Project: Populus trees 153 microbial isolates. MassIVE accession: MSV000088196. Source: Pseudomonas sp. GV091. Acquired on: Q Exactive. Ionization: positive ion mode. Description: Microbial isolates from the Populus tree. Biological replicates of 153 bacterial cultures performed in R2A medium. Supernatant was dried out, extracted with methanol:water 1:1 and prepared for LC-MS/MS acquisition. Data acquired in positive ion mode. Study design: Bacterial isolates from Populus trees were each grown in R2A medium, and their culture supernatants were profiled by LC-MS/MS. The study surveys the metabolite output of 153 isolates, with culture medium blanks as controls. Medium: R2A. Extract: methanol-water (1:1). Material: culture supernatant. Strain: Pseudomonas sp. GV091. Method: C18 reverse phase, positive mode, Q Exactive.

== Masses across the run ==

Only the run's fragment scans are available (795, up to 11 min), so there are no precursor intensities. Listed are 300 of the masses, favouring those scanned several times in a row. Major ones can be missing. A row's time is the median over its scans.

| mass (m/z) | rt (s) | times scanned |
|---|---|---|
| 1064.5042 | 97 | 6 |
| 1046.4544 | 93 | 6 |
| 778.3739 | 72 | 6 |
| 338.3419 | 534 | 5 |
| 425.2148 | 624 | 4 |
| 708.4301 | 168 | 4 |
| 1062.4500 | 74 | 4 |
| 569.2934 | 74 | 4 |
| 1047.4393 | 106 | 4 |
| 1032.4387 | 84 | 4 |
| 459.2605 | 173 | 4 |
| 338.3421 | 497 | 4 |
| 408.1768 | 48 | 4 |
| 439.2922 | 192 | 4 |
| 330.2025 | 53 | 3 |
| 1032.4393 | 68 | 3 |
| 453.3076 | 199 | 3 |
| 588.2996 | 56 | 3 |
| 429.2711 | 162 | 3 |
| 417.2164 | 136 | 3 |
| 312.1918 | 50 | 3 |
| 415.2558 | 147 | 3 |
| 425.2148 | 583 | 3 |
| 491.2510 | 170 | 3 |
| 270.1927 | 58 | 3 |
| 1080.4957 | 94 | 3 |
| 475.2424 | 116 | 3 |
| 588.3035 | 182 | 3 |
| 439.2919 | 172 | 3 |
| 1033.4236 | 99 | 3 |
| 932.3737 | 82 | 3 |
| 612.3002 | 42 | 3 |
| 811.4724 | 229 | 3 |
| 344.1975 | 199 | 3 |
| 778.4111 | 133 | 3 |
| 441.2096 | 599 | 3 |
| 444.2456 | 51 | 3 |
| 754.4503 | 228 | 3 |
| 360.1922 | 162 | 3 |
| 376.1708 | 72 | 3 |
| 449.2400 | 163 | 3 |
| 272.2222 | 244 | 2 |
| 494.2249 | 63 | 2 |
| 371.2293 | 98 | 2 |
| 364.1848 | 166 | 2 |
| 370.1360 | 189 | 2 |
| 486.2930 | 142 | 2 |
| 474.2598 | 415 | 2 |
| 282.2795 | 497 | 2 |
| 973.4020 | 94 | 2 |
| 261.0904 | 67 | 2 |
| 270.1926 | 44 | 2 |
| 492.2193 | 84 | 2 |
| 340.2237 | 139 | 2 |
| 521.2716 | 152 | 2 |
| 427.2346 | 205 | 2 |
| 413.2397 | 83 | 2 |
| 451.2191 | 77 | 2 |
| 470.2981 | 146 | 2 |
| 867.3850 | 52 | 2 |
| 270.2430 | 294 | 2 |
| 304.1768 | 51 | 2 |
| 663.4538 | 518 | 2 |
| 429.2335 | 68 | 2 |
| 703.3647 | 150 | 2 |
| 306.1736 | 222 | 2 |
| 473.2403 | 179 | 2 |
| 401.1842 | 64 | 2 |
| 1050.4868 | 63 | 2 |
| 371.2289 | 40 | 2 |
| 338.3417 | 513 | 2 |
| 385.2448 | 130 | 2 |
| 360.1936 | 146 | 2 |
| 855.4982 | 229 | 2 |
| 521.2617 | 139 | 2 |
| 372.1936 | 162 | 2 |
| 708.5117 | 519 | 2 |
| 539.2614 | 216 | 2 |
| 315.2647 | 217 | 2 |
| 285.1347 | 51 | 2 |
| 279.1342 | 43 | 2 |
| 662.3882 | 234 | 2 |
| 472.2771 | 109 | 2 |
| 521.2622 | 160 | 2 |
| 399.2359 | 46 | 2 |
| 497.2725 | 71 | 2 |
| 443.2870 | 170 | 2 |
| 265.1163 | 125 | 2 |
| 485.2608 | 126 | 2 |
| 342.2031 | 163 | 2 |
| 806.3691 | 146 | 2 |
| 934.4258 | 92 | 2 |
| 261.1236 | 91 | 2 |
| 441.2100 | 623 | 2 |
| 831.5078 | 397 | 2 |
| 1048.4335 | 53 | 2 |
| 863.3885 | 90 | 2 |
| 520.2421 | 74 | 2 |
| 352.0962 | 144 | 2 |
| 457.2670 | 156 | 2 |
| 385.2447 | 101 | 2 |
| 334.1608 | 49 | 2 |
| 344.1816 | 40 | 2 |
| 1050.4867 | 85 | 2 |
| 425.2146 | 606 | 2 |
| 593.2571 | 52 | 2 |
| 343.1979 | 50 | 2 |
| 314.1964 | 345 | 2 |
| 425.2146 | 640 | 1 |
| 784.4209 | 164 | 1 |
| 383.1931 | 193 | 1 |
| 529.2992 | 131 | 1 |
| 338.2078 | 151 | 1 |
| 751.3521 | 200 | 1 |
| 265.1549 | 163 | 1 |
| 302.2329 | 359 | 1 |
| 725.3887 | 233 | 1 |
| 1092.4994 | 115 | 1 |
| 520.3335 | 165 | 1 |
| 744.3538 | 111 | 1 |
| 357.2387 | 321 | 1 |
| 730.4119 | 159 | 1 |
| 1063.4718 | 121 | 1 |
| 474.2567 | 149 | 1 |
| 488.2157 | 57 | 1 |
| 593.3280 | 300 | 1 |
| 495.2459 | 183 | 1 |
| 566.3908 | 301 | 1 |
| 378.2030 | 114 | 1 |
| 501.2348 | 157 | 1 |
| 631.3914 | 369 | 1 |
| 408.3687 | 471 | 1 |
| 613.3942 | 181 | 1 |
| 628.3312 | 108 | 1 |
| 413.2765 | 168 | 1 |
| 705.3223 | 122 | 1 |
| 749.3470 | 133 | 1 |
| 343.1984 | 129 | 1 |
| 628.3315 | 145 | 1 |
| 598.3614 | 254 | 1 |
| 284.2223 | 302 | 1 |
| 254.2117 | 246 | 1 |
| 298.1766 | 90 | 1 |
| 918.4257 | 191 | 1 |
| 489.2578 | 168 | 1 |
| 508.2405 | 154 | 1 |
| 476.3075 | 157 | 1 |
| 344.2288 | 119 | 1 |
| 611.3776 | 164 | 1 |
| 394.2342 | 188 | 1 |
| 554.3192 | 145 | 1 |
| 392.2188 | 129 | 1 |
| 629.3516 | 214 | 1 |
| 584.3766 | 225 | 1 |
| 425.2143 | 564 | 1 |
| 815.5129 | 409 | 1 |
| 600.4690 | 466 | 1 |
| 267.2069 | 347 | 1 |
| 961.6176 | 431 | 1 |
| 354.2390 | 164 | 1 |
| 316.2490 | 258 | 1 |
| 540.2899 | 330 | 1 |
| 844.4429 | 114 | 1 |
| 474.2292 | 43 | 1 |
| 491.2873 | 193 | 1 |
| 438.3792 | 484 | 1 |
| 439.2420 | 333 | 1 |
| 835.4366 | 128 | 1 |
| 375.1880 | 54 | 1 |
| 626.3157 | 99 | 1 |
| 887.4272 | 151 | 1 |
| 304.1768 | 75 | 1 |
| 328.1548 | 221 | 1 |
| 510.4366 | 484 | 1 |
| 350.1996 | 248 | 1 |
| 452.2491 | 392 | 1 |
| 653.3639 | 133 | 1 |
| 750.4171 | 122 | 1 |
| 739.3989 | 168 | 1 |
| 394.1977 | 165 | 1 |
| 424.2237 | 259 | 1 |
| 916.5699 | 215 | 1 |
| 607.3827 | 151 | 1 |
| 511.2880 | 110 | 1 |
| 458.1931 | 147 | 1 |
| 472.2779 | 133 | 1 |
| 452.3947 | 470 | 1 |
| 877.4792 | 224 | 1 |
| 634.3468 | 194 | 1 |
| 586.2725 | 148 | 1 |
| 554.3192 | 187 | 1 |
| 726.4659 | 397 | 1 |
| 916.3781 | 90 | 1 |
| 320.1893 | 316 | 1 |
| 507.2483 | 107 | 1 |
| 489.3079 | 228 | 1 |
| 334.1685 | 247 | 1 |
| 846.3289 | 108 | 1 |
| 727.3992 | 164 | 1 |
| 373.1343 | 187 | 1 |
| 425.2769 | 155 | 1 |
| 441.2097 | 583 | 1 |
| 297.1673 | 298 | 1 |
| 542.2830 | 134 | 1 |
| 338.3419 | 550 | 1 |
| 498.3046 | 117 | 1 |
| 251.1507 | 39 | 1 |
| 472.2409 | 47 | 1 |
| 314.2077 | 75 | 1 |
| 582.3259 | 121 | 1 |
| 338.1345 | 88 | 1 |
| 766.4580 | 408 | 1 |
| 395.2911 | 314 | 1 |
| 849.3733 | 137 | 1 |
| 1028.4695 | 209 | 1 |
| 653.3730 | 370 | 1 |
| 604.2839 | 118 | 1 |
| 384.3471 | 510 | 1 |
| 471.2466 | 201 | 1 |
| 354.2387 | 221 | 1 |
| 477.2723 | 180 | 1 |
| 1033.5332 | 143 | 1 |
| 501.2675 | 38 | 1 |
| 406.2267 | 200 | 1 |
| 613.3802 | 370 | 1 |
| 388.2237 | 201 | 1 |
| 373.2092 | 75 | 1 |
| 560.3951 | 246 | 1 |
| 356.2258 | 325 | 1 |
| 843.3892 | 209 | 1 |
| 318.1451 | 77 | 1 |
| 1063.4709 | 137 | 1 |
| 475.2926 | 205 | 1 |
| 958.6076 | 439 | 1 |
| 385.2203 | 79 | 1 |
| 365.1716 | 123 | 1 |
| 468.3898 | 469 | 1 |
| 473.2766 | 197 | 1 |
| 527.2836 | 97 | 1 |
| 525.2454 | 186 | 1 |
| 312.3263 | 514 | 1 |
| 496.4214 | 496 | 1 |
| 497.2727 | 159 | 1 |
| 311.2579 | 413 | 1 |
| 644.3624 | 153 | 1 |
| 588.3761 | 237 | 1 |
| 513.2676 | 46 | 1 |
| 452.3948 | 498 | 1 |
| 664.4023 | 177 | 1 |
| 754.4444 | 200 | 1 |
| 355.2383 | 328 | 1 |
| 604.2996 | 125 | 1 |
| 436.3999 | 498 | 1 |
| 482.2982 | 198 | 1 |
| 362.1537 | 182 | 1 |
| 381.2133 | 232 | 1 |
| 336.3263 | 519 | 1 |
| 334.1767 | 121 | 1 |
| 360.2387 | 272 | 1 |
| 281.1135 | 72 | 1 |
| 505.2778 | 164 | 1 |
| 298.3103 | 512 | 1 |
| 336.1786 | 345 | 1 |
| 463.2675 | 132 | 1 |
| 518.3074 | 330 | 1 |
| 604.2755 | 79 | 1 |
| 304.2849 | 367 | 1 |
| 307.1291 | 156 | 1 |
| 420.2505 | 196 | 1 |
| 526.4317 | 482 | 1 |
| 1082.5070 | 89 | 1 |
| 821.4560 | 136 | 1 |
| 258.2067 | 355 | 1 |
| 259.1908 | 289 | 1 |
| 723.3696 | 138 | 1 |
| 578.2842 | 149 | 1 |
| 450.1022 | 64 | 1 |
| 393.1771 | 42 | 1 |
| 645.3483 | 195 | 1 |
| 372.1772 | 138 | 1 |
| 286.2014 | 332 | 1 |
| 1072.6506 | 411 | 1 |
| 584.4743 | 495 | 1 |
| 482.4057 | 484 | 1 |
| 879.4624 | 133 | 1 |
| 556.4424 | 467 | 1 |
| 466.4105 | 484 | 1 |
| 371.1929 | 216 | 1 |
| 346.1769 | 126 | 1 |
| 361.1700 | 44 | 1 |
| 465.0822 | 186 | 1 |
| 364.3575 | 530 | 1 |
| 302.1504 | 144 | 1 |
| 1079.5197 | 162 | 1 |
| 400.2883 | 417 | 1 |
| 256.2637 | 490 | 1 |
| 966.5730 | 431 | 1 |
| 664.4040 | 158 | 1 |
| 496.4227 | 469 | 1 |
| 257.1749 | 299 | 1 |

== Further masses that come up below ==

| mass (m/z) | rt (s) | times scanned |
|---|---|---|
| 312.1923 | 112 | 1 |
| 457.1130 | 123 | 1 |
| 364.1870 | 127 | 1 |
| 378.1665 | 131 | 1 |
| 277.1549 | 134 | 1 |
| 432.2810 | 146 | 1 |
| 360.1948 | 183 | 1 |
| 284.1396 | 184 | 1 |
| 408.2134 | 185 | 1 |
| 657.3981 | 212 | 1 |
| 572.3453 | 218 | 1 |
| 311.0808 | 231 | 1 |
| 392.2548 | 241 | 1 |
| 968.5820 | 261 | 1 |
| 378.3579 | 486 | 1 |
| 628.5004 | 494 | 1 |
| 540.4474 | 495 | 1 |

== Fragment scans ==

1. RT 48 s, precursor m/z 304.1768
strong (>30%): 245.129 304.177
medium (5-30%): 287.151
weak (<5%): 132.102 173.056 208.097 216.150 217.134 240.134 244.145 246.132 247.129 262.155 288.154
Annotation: Likely N=C(N)NCCCC1NC(=O)C(Cc2ccccc2)NC1=O or a close isomer (C15H21N5O2, [M+H]+).
Fragment ions: 304.177 C15H22N5O2+ precursor; 287.151 C15H19N4O2+ loss of NH3; 245.129 C14H17N2O2+ loss of CH5N3; 244.145 C14H18N3O+ loss of CH4N2O; 217.134 C13H17N2O+ loss of C2H5N3O; 132.102 C6H14NO2+

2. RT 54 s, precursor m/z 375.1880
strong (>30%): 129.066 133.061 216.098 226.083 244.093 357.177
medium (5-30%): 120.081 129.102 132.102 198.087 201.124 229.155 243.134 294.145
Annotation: [M+H]+ of C15H26N4O7; a weak lead is Glu-Asn-Ile, CCC(C)C(NC(=O)C(CC(N)=O)NC(=O)C(N)CCC(=O)O)C(=O)O or something close to it.
Fragment ions: 357.177 C15H25N4O6+ loss of H2O; 294.145 C14H20N3O4+; 244.093 C9H14N3O5+; 243.134 C11H19N2O4+; 229.155 C11H21N2O3+; 226.083 C9H12N3O4+; 216.098 C8H14N3O4+; 201.124 C9H17N2O3+; 198.087 C8H12N3O3+; 133.061 C4H9N2O3+; 132.102 C6H14NO2+; 129.102 C6H13N2O+; 129.066 C5H9N2O2+; 120.081 C8H10N+

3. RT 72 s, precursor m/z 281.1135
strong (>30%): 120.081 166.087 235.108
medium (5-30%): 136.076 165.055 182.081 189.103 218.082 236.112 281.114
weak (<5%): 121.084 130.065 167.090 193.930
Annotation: [M+H]+ of C13H16N2O5. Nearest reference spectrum Asp-Phe, NC(CC(=O)O)C(=O)NC(Cc1ccccc1)C(=O)O; the fit is partial, so an isomer is as likely.
Fragment ions: 281.114 C13H17N2O5+ precursor; 235.108 C12H15N2O3+ loss of CH2O2; 166.087 C9H12NO2+; 130.065 C9H8N+; 120.081 C8H10N+

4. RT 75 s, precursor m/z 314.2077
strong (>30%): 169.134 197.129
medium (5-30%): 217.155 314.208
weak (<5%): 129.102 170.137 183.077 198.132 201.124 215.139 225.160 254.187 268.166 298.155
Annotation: Likely Pro-Val-Val, CC(C)C(NC(=O)C(NC(=O)C1CCCN1)C(C)C)C(=O)O or a close isomer (C15H27N3O4, [M+H]+).
Fragment ions: 314.208 C15H28N3O4+ precursor; 217.155 C10H21N2O3+ loss of C5H7NO; 197.129 C10H17N2O2+; 169.134 C9H17N2O+

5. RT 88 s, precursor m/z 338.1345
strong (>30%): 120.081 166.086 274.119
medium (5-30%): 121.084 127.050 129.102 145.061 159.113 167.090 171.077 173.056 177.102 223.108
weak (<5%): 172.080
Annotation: [M+H]+ of C15H19N3O6; a weak lead is Asp-Gly-Phe, NC(CC(=O)O)C(=O)NCC(=O)NC(Cc1ccccc1)C(=O)O or something close to it.
Fragment ions: 274.119 C14H16N3O3+ loss of CH2O2 + H2O; 223.108 C11H15N2O3+; 177.102 C10H13N2O+; 173.056 C6H9N2O4+; 171.077 C7H11N2O3+; 166.086 C9H12NO2+; 159.113 C7H15N2O2+; 145.061 C5H9N2O3+; 129.102 C6H13N2O+; 127.050 C5H7N2O2+; 120.081 C8H10N+

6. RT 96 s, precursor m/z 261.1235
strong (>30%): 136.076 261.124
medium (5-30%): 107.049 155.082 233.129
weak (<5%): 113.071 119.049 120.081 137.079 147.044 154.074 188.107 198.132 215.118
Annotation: C14H16N2O3, [M+H]+: cyclo(tyrosyl-prolyl) or an isomer (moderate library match). O=C1C(Cc2ccc(O)cc2)N=C(O)C2CCCN12.
Fragment ions: 261.124 C14H17N2O3+ precursor; 233.129 C13H17N2O2+ loss of CO; 188.107 C12H14NO+ loss of C2H3NO2; 155.082 C7H11N2O2+; 147.044 C9H7O2+; 136.076 C8H10NO+; 119.049 C8H7O+; 113.071 C5H9N2O+; 107.049 C7H7O+

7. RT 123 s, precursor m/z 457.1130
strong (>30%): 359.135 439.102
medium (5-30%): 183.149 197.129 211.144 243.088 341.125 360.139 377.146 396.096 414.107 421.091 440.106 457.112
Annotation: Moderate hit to flavin mononucleotide, Cc1cc2nc3c(O)nc(=O)nc-3n(CC(O)C(O)C(O)COP(=O)(O)O)c2cc1C; C17H21N4O9P as [M+H]+. The formula is firmer than the structure.
Fragment ions: 457.112 C17H22N4O9P+ precursor; 439.102 C17H20N4O8P+ loss of H2O; 421.091 C17H18N4O7P+ loss of 2 H2O; 396.096 C16H19N3O7P+ loss of CH3NO2; 359.135 C17H19N4O5+ loss of H3PO4; 243.088 C12H11N4O2+

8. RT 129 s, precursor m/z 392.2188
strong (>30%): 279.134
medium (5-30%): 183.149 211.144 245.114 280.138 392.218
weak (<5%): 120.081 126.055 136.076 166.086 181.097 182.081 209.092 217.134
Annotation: [M+H]+ of C20H29N3O5; a weak lead is Ile-Pro-Tyr, CCC(C)C(N)C(=O)N1CCCC1C(=O)NC(Cc1ccc(O)cc1)C(=O)O or something close to it. Class: Carboxylic acids and derivatives.
Structure candidates for C20H29N3O5 [M+H]+, most likely first: 16% Ile-Pro-Tyr, CCC(C)C(N)C(=O)N1CCCC1C(=O)NC(Cc1ccc(O)cc1)C(=O)O; 11% Leu-Pro-Tyr, CC(C)CC(N)C(=O)N1CCCC1C(=O)NC(Cc1ccc(O)cc1)C(=O)O; 73% not listed
Fragment ions: 392.218 C20H30N3O5+ precursor; 279.134 C14H19N2O4+; 245.114 C10H17N2O5+; 211.144 C11H19N2O2+; 183.149 C10H19N2O+

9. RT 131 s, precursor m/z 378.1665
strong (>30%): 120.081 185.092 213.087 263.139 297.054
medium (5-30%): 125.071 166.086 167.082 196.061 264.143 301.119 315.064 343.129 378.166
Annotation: [M+H]+ of C18H23N3O6; a weak lead is Asp-Pro-Phe, NC(CC(=O)O)C(=O)N1CCCC1C(=O)NC(Cc1ccccc1)C(=O)O or something close to it.
Fragment ions: 378.166 C18H24N3O6+ precursor; 343.129 C18H19N2O5+ loss of H2O + NH3; 301.119 C16H17N2O4+ loss of C2H7NO2; 263.139 C14H19N2O3+; 213.087 C9H13N2O4+; 196.061 C9H10NO4+; 185.092 C8H13N2O3+; 167.082 C8H11N2O2+; 166.086 C9H12NO2+; 125.071 C6H9N2O+; 120.081 C8H10N+

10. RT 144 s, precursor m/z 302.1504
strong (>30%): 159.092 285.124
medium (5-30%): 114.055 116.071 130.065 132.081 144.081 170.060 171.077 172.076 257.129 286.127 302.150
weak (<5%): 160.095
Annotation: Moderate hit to trp-pro, NC(Cc1c[nH]c2ccccc12)C(=O)N1CCCC1C(=O)O; C16H19N3O3 as [M+H]+. The formula is firmer than the structure.
Fragment ions: 302.150 C16H20N3O3+ precursor; 285.124 C16H17N2O3+ loss of NH3; 257.129 C15H17N2O2+ loss of CH3NO; 170.060 C11H8NO+; 159.092 C10H11N2+; 144.081 C10H10N+; 132.081 C9H10N+

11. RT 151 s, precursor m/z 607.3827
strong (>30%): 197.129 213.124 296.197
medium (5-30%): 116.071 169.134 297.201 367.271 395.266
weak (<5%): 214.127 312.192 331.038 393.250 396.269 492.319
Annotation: [M+H]+ of C30H50N6O7; a weak lead is CC(C)C(NC(=O)C1CCCN1)C(=O)NC(C(=O)NC(C(=O)N1CCCC1C(=O)N1CCCC1C(=O)O)C(C)C)C(C)C or something close to it. Class: Polypeptides.
Fragment ions: 395.266 C20H35N4O4+; 312.192 C15H26N3O4+; 296.197 C15H26N3O3+; 213.124 C10H17N2O3+; 197.129 C10H17N2O2+; 169.134 C9H17N2O+; 116.071 C5H10NO2+

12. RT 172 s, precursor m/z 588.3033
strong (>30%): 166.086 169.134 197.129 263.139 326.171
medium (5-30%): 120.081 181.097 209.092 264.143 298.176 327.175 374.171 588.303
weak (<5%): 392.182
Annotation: Likely CC(C)C(NC(=O)C1CCCN1)C(=O)NC(CCC(=O)O)C(=O)N1CCCC1C(=O)NC(Cc1ccccc1)C(=O)O or a close isomer (C29H41N5O8, [M+H]+).
Fragment ions: 588.303 C29H42N5O8+ precursor; 392.182 C19H26N3O6+; 374.171 C19H24N3O5+; 326.171 C15H24N3O5+; 298.176 C14H24N3O4+; 263.139 C14H19N2O3+; 209.092 C10H13N2O3+; 197.129 C10H17N2O2+; 181.097 C9H13N2O2+; 169.134 C9H17N2O+; 166.086 C9H12NO2+; 120.081 C8H10N+

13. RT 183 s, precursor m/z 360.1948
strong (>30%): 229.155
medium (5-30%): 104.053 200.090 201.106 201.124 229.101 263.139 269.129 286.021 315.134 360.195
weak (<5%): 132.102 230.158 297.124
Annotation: [M+H]+ of C16H29N3O4S; a weak lead is Met-Pro-Ile, CCC(C)C(NC(=O)C1CCCN1C(=O)C(N)CCSC)C(=O)O or something close to it.
Fragment ions: 360.195 C16H30N3O4S+ precursor; 263.139 C14H19N2O3+; 229.155 C11H21N2O3+; 229.101 C10H17N2O2S+; 201.124 C9H17N2O3+; 201.106 C9H17N2OS+; 132.102 C6H14NO2+; 104.053 C4H10NS+

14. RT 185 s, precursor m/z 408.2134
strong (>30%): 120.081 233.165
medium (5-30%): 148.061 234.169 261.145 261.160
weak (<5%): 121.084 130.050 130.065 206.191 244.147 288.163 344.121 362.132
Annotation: [M+H]+ of C20H29N3O6; a weak lead is Phe-Leu-Glu, CC(C)CC(NC(=O)C(N)Cc1ccccc1)C(=O)NC(CCC(=O)O)C(=O)O or something close to it.
Structure candidates for C20H29N3O6 [M+H]+, most likely first: 15% Phe-Leu-Glu, CC(C)CC(NC(=O)C(N)Cc1ccccc1)C(=O)NC(CCC(=O)O)C(=O)O; 11% Phe-Ile-Glu, CCC(C)C(NC(=O)C(N)Cc1ccccc1)C(=O)NC(CCC(=O)O)C(=O)O; 3% Ile-Phe-Glu, CCC(C)C(N)C(=O)NC(Cc1ccccc1)C(=O)NC(CCC(=O)O)C(=O)O; 71% not listed
Fragment ions: 261.160 C15H21N2O2+; 261.145 C11H21N2O5+; 233.165 C14H21N2O+; 206.191 C14H24N+; 148.061 C5H10NO4+; 120.081 C8H10N+

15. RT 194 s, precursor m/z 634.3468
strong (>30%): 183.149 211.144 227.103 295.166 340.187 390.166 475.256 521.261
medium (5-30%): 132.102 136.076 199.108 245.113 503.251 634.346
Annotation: [M+H]+ of C31H47N5O9; a weak lead is CCC(C)C(NC(=O)C(Cc1ccc(O)cc1)NC(=O)C(CC(C)C)NC(=O)C1CCCN1C(=O)C(N)CCC(=O)O)C(=O)O or something close to it.
Fragment ions: 634.346 C31H48N5O9+ precursor; 521.261 C25H37N4O8+; 503.251 C25H35N4O7+; 475.256 C24H35N4O6+; 390.166 C19H24N3O6+; 340.187 C16H26N3O5+; 295.166 C15H23N2O4+; 245.113 C10H17N2O5+; 227.103 C10H15N2O4+; 211.144 C11H19N2O2+; 199.108 C9H15N2O3+; 183.149 C10H19N2O+; 136.076 C8H10NO+; 132.102 C6H14NO2+

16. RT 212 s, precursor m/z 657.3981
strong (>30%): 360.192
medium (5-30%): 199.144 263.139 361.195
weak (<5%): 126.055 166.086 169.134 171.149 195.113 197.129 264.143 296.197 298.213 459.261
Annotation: Likely CC(C)C(N)C(=O)NC(C(=O)NC(C(=O)N1CCCC1C(=O)N1CCCC1C(=O)NC(Cc1ccccc1)C(=O)O)C(C)C)C(C)C or a close isomer (C34H52N6O7, [M+H]+). Class: Polypeptides.
Fragment ions: 360.192 C19H26N3O4+; 263.139 C14H19N2O3+; 199.144 C10H19N2O2+; 197.129 C10H17N2O2+

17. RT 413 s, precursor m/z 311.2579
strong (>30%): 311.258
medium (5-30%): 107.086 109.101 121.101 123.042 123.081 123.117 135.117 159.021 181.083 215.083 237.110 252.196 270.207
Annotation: A weak lead: MG 16:1, C19H36O4, [M+H-H2O]+.

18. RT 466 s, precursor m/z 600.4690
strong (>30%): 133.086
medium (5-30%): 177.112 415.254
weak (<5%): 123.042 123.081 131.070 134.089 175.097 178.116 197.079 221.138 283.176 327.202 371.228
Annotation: Likely Polidocanol, CCCCCCCCCCCCOCCOCCOCCOCCOCCOCCOCCOCCOCCO or a close isomer (C30H62O10, [M+NH4]+).
Fragment ions: 415.254 C18H39O10+; 177.112 C8H17O4+; 133.086 C6H13O3+

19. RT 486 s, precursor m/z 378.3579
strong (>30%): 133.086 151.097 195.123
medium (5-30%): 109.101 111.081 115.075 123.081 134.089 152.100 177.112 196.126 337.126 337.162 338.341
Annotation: [M+NH4]+ of C21H44O4; a weak lead is 2-[2-(2-pentadecoxyethoxy)ethoxy]ethanol, CCCCCCCCCCCCCCCOCCOCCOCCO or something close to it.
Fragment ions: 151.097 C6H15O4+; 123.081 C8H11O+; 115.075 C6H11O2+; 111.081 C7H11O+; 109.101 C8H13+

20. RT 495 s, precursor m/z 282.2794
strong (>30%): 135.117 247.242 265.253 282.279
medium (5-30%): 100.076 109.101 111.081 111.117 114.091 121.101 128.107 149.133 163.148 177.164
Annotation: A weak lead: FA 18:1 amide, C18H35NO, [M+H]+.
Fragment ions: 282.279 C18H36NO+ precursor; 265.253 C18H33O+ loss of NH3; 247.242 C18H31+ loss of H2O + NH3; 149.133 C11H17+; 135.117 C10H15+; 128.107 C7H14NO+; 121.101 C9H13+; 114.091 C6H12NO+; 111.117 C8H15+; 111.081 C7H11O+; 109.101 C8H13+; 100.076 C5H10NO+

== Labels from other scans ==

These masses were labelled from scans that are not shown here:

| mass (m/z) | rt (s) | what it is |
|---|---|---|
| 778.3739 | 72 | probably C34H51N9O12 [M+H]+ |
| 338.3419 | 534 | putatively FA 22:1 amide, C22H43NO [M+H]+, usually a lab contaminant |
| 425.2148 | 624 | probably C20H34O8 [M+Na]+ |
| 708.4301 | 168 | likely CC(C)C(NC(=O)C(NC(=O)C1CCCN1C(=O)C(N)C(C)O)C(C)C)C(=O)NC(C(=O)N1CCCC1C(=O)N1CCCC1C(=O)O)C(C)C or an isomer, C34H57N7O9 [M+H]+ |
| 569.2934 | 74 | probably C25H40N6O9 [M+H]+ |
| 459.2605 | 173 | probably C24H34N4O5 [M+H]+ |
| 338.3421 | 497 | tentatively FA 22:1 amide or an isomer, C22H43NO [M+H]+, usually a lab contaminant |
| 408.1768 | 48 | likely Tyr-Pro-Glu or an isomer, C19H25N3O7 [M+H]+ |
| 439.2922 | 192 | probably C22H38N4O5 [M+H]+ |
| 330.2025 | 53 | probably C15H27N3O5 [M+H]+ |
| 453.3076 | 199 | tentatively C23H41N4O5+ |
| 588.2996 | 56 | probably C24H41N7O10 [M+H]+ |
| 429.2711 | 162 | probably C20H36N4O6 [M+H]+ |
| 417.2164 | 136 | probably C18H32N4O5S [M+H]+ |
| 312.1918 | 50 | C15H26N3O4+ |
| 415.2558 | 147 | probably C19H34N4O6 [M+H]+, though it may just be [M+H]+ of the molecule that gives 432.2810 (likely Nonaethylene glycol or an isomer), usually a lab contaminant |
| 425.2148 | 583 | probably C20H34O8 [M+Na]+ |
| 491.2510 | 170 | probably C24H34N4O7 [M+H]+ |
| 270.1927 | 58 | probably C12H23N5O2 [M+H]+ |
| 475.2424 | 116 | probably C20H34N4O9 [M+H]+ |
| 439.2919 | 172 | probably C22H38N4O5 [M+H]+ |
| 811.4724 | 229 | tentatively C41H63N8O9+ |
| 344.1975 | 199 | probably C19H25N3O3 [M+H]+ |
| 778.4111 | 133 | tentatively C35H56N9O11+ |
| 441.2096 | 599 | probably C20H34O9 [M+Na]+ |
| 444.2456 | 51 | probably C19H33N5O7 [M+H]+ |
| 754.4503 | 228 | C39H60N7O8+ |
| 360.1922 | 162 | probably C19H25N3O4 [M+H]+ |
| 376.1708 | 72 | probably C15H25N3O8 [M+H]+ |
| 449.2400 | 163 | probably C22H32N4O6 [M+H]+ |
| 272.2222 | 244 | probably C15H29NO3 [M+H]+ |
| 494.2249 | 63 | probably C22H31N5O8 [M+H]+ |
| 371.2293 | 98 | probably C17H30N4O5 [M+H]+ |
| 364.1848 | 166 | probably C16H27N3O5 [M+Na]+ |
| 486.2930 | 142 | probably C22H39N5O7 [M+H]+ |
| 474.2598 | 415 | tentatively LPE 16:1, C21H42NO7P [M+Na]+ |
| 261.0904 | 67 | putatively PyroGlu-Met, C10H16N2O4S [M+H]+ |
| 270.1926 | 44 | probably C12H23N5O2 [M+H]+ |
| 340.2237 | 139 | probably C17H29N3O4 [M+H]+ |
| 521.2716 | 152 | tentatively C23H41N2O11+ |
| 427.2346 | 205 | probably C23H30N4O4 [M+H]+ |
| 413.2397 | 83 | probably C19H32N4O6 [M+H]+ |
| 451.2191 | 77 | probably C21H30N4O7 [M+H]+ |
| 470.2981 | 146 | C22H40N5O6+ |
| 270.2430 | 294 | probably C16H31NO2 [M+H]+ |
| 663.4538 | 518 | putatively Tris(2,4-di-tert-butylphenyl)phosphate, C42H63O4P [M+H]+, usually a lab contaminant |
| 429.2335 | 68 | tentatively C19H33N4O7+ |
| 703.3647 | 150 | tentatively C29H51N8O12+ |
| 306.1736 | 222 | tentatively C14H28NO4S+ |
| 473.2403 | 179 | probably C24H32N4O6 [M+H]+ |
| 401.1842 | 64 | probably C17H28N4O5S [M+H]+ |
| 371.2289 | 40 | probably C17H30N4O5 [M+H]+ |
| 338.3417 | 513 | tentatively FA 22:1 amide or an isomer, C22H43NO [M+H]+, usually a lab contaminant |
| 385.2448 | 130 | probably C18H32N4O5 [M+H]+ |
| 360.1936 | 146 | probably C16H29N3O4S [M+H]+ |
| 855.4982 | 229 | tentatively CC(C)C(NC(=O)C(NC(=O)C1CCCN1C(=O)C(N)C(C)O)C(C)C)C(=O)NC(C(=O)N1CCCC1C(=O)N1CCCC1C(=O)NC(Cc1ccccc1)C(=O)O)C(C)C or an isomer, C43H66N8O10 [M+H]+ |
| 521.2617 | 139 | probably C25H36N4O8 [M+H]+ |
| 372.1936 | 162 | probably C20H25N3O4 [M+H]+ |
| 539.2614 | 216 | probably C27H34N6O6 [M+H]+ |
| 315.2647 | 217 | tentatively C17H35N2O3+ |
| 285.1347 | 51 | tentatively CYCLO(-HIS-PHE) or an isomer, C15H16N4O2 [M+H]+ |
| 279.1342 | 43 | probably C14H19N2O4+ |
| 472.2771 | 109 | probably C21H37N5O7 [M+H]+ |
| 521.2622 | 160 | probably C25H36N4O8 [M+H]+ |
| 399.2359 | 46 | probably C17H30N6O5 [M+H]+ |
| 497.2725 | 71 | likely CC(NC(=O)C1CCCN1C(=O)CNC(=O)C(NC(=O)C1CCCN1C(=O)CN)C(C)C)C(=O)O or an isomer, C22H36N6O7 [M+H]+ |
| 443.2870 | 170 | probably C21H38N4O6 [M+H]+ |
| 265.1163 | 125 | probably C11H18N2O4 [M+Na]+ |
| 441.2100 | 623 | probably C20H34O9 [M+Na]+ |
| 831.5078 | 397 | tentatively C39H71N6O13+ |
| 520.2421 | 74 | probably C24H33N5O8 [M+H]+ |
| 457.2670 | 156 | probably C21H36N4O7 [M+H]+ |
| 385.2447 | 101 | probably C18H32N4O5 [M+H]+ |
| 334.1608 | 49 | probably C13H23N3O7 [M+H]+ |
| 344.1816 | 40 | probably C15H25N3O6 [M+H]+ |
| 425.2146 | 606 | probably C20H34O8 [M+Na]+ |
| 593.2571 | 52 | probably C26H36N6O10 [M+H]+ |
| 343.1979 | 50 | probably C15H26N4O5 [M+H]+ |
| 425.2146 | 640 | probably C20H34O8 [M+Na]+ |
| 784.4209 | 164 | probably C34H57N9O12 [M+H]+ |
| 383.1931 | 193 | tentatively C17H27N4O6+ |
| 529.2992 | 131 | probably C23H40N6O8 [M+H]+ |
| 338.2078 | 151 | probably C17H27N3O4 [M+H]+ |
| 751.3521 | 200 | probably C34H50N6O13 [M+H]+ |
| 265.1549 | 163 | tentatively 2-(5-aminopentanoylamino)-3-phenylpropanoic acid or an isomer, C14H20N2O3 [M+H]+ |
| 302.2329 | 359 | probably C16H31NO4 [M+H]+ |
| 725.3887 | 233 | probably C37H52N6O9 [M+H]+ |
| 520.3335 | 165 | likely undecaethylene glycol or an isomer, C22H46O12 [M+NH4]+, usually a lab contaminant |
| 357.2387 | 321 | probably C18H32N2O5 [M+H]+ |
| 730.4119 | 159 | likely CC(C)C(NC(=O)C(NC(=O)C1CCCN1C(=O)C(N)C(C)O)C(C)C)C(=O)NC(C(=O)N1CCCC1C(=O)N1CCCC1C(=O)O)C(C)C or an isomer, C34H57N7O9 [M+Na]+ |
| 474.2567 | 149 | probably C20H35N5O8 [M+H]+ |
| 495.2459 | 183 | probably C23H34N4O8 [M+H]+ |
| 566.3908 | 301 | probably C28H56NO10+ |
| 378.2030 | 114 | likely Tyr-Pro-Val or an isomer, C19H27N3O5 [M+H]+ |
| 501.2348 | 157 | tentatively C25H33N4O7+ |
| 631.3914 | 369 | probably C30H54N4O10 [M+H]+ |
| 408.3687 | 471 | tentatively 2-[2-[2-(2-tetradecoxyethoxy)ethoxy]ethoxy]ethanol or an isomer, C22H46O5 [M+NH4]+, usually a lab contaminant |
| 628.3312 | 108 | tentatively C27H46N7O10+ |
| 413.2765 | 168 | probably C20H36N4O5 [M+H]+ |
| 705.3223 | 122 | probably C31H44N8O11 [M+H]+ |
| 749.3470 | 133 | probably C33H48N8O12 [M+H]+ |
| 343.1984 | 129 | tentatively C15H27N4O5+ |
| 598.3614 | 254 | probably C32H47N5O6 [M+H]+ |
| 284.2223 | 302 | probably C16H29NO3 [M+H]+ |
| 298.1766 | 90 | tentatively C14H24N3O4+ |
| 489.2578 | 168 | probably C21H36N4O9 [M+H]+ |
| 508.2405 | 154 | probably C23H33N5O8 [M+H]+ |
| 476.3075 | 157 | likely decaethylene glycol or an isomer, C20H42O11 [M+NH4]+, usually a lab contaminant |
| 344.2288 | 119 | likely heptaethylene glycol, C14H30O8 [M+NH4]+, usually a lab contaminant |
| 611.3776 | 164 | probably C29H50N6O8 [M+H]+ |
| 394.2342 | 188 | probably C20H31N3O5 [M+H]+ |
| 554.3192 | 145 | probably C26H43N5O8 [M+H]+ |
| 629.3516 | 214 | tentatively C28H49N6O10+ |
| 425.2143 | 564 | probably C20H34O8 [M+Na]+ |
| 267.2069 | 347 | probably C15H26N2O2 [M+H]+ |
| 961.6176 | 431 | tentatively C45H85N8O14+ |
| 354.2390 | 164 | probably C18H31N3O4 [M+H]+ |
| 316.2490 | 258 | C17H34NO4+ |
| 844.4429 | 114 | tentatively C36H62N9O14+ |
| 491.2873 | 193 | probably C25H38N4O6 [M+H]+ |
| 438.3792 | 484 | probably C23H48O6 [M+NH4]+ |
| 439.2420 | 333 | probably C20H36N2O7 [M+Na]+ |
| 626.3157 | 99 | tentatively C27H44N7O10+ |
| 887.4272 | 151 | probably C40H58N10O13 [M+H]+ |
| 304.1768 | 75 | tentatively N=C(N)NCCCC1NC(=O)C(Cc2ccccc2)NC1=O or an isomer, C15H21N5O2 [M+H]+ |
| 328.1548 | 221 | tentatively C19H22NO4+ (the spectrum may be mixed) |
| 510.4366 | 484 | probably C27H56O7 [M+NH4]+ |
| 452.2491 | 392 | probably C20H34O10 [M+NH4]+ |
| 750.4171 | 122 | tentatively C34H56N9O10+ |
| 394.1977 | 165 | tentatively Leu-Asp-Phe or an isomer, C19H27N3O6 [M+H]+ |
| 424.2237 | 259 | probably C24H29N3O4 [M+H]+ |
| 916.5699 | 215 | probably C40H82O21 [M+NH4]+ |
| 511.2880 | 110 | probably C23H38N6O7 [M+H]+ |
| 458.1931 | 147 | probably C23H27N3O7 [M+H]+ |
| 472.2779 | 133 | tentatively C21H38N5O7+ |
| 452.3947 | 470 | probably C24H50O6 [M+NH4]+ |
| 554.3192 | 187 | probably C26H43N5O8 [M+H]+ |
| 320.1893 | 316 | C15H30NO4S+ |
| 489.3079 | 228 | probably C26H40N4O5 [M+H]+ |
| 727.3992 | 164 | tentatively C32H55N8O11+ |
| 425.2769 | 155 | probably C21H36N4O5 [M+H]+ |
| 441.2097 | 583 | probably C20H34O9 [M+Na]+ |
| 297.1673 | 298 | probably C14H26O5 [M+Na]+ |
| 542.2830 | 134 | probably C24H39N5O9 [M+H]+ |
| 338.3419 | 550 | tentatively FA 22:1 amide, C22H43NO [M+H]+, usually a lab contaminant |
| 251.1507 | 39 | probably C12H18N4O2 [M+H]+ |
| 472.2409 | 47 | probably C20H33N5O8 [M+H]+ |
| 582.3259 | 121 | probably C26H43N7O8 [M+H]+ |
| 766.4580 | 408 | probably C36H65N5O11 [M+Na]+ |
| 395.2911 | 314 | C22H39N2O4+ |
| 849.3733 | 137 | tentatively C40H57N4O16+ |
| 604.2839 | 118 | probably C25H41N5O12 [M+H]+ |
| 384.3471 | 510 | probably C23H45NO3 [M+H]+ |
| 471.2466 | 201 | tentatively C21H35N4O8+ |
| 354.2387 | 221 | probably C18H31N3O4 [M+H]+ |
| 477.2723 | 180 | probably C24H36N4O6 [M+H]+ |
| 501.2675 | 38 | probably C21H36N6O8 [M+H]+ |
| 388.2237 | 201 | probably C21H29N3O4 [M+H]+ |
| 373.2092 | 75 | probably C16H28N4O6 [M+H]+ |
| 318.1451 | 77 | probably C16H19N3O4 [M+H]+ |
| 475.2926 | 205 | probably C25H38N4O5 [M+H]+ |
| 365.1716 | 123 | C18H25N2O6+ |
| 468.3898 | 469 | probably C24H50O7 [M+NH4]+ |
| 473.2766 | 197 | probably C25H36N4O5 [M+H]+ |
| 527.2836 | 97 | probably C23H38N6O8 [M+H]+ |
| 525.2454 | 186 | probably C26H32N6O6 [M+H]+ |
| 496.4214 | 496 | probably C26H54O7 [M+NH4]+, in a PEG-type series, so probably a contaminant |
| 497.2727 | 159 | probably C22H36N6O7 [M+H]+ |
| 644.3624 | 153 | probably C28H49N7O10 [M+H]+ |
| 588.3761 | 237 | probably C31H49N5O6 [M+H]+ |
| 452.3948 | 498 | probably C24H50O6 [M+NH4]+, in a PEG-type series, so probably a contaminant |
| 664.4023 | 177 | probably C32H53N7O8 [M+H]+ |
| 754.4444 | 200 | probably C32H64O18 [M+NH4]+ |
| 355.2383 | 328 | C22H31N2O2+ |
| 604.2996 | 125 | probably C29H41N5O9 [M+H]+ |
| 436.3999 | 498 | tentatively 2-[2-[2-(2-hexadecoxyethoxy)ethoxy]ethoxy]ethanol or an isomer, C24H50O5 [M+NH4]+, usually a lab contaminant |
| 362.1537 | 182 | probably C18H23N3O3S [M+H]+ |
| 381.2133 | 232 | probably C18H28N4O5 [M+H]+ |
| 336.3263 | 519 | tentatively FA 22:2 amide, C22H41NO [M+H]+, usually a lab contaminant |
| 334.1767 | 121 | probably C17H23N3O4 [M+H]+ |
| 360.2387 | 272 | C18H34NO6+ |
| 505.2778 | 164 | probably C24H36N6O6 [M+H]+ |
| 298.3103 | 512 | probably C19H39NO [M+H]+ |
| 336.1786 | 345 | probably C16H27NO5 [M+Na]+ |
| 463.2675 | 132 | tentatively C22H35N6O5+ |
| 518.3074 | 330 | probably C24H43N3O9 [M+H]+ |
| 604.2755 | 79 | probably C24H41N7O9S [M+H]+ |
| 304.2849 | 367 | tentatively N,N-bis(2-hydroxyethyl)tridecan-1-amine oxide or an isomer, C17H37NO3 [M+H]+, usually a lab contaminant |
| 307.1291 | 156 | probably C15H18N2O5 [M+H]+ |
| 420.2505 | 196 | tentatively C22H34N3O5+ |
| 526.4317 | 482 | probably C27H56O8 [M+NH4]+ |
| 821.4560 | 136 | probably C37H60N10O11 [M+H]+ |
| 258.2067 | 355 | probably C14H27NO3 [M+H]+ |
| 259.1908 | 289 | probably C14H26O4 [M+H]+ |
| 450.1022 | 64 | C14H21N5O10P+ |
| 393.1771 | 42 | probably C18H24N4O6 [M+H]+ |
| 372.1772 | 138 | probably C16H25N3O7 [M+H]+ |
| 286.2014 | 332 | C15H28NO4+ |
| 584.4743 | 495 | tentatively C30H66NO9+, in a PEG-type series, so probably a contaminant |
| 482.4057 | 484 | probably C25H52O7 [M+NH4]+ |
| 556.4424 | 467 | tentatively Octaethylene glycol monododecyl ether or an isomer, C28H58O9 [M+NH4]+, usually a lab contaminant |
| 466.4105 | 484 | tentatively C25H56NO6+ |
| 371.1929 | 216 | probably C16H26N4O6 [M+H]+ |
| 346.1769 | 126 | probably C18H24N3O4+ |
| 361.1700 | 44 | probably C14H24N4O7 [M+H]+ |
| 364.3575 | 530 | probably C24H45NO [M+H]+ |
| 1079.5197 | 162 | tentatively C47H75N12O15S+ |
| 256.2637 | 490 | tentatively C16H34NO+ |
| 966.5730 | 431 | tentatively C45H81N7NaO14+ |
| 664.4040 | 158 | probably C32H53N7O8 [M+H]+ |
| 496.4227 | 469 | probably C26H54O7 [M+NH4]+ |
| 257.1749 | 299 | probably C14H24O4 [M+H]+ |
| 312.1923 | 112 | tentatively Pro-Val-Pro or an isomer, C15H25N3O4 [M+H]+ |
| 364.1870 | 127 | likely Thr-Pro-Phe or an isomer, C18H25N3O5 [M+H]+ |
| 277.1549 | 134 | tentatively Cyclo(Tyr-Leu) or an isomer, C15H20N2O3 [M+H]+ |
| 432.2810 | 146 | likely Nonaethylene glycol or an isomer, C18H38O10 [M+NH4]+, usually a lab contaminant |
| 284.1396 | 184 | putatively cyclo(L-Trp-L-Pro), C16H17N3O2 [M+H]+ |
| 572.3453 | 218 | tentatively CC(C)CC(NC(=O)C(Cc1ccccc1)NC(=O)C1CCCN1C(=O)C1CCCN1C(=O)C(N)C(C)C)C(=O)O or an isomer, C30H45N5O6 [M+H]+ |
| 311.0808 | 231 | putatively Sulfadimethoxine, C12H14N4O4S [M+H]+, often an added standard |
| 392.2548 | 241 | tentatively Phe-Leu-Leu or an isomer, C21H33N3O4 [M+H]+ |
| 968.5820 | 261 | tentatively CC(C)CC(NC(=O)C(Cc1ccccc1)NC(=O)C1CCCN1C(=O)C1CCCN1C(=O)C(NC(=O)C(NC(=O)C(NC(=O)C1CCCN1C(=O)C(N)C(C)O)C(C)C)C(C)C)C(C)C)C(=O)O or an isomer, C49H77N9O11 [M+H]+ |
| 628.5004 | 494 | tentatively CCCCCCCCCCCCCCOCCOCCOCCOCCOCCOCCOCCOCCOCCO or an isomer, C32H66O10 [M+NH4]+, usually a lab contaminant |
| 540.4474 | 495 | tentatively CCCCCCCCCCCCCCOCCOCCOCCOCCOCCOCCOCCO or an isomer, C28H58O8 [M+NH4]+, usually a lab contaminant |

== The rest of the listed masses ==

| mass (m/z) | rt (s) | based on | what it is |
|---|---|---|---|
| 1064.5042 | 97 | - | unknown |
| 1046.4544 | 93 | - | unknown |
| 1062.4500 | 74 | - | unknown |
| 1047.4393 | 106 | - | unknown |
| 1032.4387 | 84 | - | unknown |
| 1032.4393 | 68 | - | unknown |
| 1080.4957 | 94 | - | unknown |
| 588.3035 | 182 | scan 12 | likely CC(C)C(NC(=O)C1CCCN1)C(=O)NC(CCC(=O)O)C(=O)N1CCCC1C(=O)NC(Cc1ccccc1)C(=O)O or an isomer, C29H41N5O8 [M+H]+ |
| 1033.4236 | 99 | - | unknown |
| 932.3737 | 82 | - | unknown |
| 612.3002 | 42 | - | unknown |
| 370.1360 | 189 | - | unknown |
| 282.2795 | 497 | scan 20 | tentatively FA 18:1 amide, C18H35NO [M+H]+, usually a lab contaminant |
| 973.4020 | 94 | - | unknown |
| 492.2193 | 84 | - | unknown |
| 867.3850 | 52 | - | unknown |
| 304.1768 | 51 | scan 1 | likely N=C(N)NCCCC1NC(=O)C(Cc2ccccc2)NC1=O or an isomer, C15H21N5O2 [M+H]+ |
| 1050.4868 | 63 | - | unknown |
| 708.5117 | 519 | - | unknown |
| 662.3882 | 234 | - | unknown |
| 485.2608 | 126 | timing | probably [2M+H]+ of the molecule that gives 265.1163 (C11H18N2O4) |
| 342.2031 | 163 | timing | probably [M+H]+ of the molecule that gives 364.1848 (C16H27N3O5) |
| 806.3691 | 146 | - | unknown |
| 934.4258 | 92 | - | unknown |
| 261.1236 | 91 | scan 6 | tentatively cyclo(tyrosyl-prolyl) or an isomer, C14H16N2O3 [M+H]+ |
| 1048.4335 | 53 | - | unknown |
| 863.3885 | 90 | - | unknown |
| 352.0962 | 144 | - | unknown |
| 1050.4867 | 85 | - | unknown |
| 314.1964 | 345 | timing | probably [M+H]+ of the molecule that gives 336.1786 (C16H27NO5) |
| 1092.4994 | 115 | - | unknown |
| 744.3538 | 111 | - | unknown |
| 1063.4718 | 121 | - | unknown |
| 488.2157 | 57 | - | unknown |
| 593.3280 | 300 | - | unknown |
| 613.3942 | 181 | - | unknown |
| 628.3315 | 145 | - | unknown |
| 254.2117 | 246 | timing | probably [M+H-H2O]+ of the molecule that gives 272.2222 (C15H29NO3) |
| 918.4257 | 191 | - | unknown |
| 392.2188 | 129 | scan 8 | tentatively Ile-Pro-Tyr or an isomer, C20H29N3O5 [M+H]+ |
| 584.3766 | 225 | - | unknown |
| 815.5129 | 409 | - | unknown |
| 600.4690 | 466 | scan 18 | likely Polidocanol or an isomer, C30H62O10 [M+NH4]+, usually a lab contaminant |
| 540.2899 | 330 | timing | probably [M+Na]+ of the molecule that gives 518.3074 (C24H43N3O9) |
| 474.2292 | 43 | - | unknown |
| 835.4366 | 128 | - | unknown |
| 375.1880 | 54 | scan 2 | tentatively Glu-Asn-Ile or an isomer, C15H26N4O7 [M+H]+ |
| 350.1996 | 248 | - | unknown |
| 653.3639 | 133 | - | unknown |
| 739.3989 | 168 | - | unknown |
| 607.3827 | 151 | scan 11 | tentatively CC(C)C(NC(=O)C1CCCN1)C(=O)NC(C(=O)NC(C(=O)N1CCCC1C(=O)N1CCCC1C(=O)O)C(C)C)C(C)C or an isomer, C30H50N6O7 [M+H]+ |
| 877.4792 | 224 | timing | probably [M+Na]+ of the molecule that gives 855.4982 (C43H66N8O10) |
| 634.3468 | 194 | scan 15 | tentatively CCC(C)C(NC(=O)C(Cc1ccc(O)cc1)NC(=O)C(CC(C)C)NC(=O)C1CCCN1C(=O)C(N)CCC(=O)O)C(=O)O or an isomer, C31H47N5O9 [M+H]+ |
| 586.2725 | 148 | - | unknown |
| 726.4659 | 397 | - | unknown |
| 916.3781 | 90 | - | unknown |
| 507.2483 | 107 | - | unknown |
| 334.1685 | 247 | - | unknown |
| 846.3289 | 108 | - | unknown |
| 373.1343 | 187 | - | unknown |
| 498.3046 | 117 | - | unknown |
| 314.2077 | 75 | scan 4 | likely Pro-Val-Val or an isomer, C15H27N3O4 [M+H]+ |
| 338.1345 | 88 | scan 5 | tentatively Asp-Gly-Phe or an isomer, C15H19N3O6 [M+H]+ |
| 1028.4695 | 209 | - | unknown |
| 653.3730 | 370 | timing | probably [M+Na]+ of the molecule that gives 631.3914 (C30H54N4O10) |
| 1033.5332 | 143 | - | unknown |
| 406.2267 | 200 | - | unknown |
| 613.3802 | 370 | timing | probably [M+H-H2O]+ of the molecule that gives 631.3914 (C30H54N4O10) |
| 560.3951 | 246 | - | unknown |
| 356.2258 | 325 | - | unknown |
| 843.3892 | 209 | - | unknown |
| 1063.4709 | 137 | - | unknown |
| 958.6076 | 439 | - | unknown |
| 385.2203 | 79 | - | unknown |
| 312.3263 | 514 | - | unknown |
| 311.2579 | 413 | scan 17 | tentatively MG 16:1, C19H36O4 [M+H-H2O]+ |
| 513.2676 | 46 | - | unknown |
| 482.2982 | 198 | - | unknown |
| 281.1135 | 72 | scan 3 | tentatively Asp-Phe or an isomer, C13H16N2O5 [M+H]+ |
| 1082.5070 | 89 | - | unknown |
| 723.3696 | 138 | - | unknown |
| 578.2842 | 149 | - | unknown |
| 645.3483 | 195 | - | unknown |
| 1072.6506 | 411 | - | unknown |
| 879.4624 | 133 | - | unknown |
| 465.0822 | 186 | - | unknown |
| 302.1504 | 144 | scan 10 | tentatively trp-pro or an isomer, C16H19N3O3 [M+H]+ |
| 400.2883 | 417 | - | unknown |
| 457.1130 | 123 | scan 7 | tentatively flavin mononucleotide or an isomer, C17H21N4O9P [M+H]+ |
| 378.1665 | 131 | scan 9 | tentatively Asp-Pro-Phe or an isomer, C18H23N3O6 [M+H]+ |
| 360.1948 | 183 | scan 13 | tentatively Met-Pro-Ile or an isomer, C16H29N3O4S [M+H]+ |
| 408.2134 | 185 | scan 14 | tentatively Phe-Leu-Glu or an isomer, C20H29N3O6 [M+H]+ |
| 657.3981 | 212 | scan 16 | likely CC(C)C(N)C(=O)NC(C(=O)NC(C(=O)N1CCCC1C(=O)N1CCCC1C(=O)NC(Cc1ccccc1)C(=O)O)C(C)C)C(C)C or an isomer, C34H52N6O7 [M+H]+ |
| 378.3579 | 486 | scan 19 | tentatively 2-[2-(2-pentadecoxyethoxy)ethoxy]ethanol or an isomer, C21H44O4 [M+NH4]+, usually a lab contaminant |

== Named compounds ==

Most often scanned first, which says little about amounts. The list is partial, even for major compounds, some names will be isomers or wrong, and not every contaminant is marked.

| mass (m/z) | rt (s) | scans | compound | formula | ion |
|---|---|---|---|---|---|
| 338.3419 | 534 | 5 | putatively FA 22:1 amide, usually a lab contaminant | C22H43NO | [M+H]+ |
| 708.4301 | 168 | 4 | likely CC(C)C(NC(=O)C(NC(=O)C1CCCN1C(=O)C(N)C(C)O)C(C)C)C(=O)NC(C(=O)N1CCCC1C(=O)N1CCCC1C(=O)O)C(C)C or an isomer | C34H57N7O9 | [M+H]+ |
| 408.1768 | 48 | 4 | likely Tyr-Pro-Glu or an isomer | C19H25N3O7 | [M+H]+ |
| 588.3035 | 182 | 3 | likely CC(C)C(NC(=O)C1CCCN1)C(=O)NC(CCC(=O)O)C(=O)N1CCCC1C(=O)NC(Cc1ccccc1)C(=O)O or an isomer | C29H41N5O8 | [M+H]+ |
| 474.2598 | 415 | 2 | tentatively LPE 16:1 | C21H42NO7P | [M+Na]+ |
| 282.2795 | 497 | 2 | tentatively FA 18:1 amide, usually a lab contaminant | C18H35NO | [M+H]+ |
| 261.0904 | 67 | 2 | putatively PyroGlu-Met | C10H16N2O4S | [M+H]+ |
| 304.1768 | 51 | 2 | likely N=C(N)NCCCC1NC(=O)C(Cc2ccccc2)NC1=O or an isomer | C15H21N5O2 | [M+H]+ |
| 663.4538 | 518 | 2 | putatively Tris(2,4-di-tert-butylphenyl)phosphate, usually a lab contaminant | C42H63O4P | [M+H]+ |
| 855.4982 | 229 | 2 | tentatively CC(C)C(NC(=O)C(NC(=O)C1CCCN1C(=O)C(N)C(C)O)C(C)C)C(=O)NC(C(=O)N1CCCC1C(=O)N1CCCC1C(=O)NC(Cc1ccccc1)C(=O)O)C(C)C or an isomer | C43H66N8O10 | [M+H]+ |
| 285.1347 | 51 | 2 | tentatively CYCLO(-HIS-PHE) or an isomer | C15H16N4O2 | [M+H]+ |
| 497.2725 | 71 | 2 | likely CC(NC(=O)C1CCCN1C(=O)CNC(=O)C(NC(=O)C1CCCN1C(=O)CN)C(C)C)C(=O)O or an isomer | C22H36N6O7 | [M+H]+ |
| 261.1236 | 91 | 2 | tentatively cyclo(tyrosyl-prolyl) or an isomer | C14H16N2O3 | [M+H]+ |
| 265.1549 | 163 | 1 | tentatively 2-(5-aminopentanoylamino)-3-phenylpropanoic acid or an isomer | C14H20N2O3 | [M+H]+ |
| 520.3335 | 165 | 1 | likely undecaethylene glycol or an isomer, usually a lab contaminant | C22H46O12 | [M+NH4]+ |
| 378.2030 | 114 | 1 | likely Tyr-Pro-Val or an isomer | C19H27N3O5 | [M+H]+ |
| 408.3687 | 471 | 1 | tentatively 2-[2-[2-(2-tetradecoxyethoxy)ethoxy]ethoxy]ethanol or an isomer, usually a lab contaminant | C22H46O5 | [M+NH4]+ |
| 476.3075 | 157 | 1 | likely decaethylene glycol or an isomer, usually a lab contaminant | C20H42O11 | [M+NH4]+ |
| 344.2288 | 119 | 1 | likely heptaethylene glycol, usually a lab contaminant | C14H30O8 | [M+NH4]+ |
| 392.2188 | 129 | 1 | tentatively Ile-Pro-Tyr or an isomer | C20H29N3O5 | [M+H]+ |
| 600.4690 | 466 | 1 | likely Polidocanol or an isomer, usually a lab contaminant | C30H62O10 | [M+NH4]+ |
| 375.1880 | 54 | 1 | tentatively Glu-Asn-Ile or an isomer | C15H26N4O7 | [M+H]+ |
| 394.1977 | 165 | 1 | tentatively Leu-Asp-Phe or an isomer | C19H27N3O6 | [M+H]+ |
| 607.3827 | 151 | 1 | tentatively CC(C)C(NC(=O)C1CCCN1)C(=O)NC(C(=O)NC(C(=O)N1CCCC1C(=O)N1CCCC1C(=O)O)C(C)C)C(C)C or an isomer | C30H50N6O7 | [M+H]+ |
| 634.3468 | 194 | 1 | tentatively CCC(C)C(NC(=O)C(Cc1ccc(O)cc1)NC(=O)C(CC(C)C)NC(=O)C1CCCN1C(=O)C(N)CCC(=O)O)C(=O)O or an isomer | C31H47N5O9 | [M+H]+ |
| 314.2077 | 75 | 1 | likely Pro-Val-Val or an isomer | C15H27N3O4 | [M+H]+ |
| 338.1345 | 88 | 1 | tentatively Asp-Gly-Phe or an isomer | C15H19N3O6 | [M+H]+ |
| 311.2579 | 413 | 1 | tentatively MG 16:1 | C19H36O4 | [M+H-H2O]+ |
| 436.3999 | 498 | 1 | tentatively 2-[2-[2-(2-hexadecoxyethoxy)ethoxy]ethoxy]ethanol or an isomer, usually a lab contaminant | C24H50O5 | [M+NH4]+ |
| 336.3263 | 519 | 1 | tentatively FA 22:2 amide, usually a lab contaminant | C22H41NO | [M+H]+ |
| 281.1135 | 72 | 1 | tentatively Asp-Phe or an isomer | C13H16N2O5 | [M+H]+ |
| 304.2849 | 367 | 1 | tentatively N,N-bis(2-hydroxyethyl)tridecan-1-amine oxide or an isomer, usually a lab contaminant | C17H37NO3 | [M+H]+ |
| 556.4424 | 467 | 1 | tentatively Octaethylene glycol monododecyl ether or an isomer, usually a lab contaminant | C28H58O9 | [M+NH4]+ |
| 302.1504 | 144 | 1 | tentatively trp-pro or an isomer | C16H19N3O3 | [M+H]+ |
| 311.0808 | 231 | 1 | putatively Sulfadimethoxine, often an added standard | C12H14N4O4S | [M+H]+ |
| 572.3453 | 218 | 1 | tentatively CC(C)CC(NC(=O)C(Cc1ccccc1)NC(=O)C1CCCN1C(=O)C1CCCN1C(=O)C(N)C(C)C)C(=O)O or an isomer | C30H45N5O6 | [M+H]+ |
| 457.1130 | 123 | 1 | tentatively flavin mononucleotide or an isomer | C17H21N4O9P | [M+H]+ |
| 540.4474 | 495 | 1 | tentatively CCCCCCCCCCCCCCOCCOCCOCCOCCOCCOCCOCCO or an isomer, usually a lab contaminant | C28H58O8 | [M+NH4]+ |
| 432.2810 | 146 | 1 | likely Nonaethylene glycol or an isomer, usually a lab contaminant | C18H38O10 | [M+NH4]+ |
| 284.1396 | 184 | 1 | putatively cyclo(L-Trp-L-Pro) | C16H17N3O2 | [M+H]+ |
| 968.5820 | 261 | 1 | tentatively CC(C)CC(NC(=O)C(Cc1ccccc1)NC(=O)C1CCCN1C(=O)C1CCCN1C(=O)C(NC(=O)C(NC(=O)C(NC(=O)C1CCCN1C(=O)C(N)C(C)O)C(C)C)C(C)C)C(C)C)C(=O)O or an isomer | C49H77N9O11 | [M+H]+ |
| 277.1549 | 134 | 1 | tentatively Cyclo(Tyr-Leu) or an isomer | C15H20N2O3 | [M+H]+ |
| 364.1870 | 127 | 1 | likely Thr-Pro-Phe or an isomer | C18H25N3O5 | [M+H]+ |
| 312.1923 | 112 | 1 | tentatively Pro-Val-Pro or an isomer | C15H25N3O4 | [M+H]+ |
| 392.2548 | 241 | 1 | tentatively Phe-Leu-Leu or an isomer | C21H33N3O4 | [M+H]+ |
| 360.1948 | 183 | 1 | tentatively Met-Pro-Ile or an isomer | C16H29N3O4S | [M+H]+ |
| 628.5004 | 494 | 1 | tentatively CCCCCCCCCCCCCCOCCOCCOCCOCCOCCOCCOCCOCCOCCO or an isomer, usually a lab contaminant | C32H66O10 | [M+NH4]+ |
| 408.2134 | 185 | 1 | tentatively Phe-Leu-Glu or an isomer | C20H29N3O6 | [M+H]+ |
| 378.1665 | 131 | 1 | tentatively Asp-Pro-Phe or an isomer | C18H23N3O6 | [M+H]+ |
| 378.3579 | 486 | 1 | tentatively 2-[2-(2-pentadecoxyethoxy)ethoxy]ethanol or an isomer, usually a lab contaminant | C21H44O4 | [M+NH4]+ |
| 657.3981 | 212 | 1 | likely CC(C)C(N)C(=O)NC(C(=O)NC(C(=O)N1CCCC1C(=O)N1CCCC1C(=O)NC(Cc1ccccc1)C(=O)O)C(C)C)C(C)C or an isomer | C34H52N6O7 | [M+H]+ |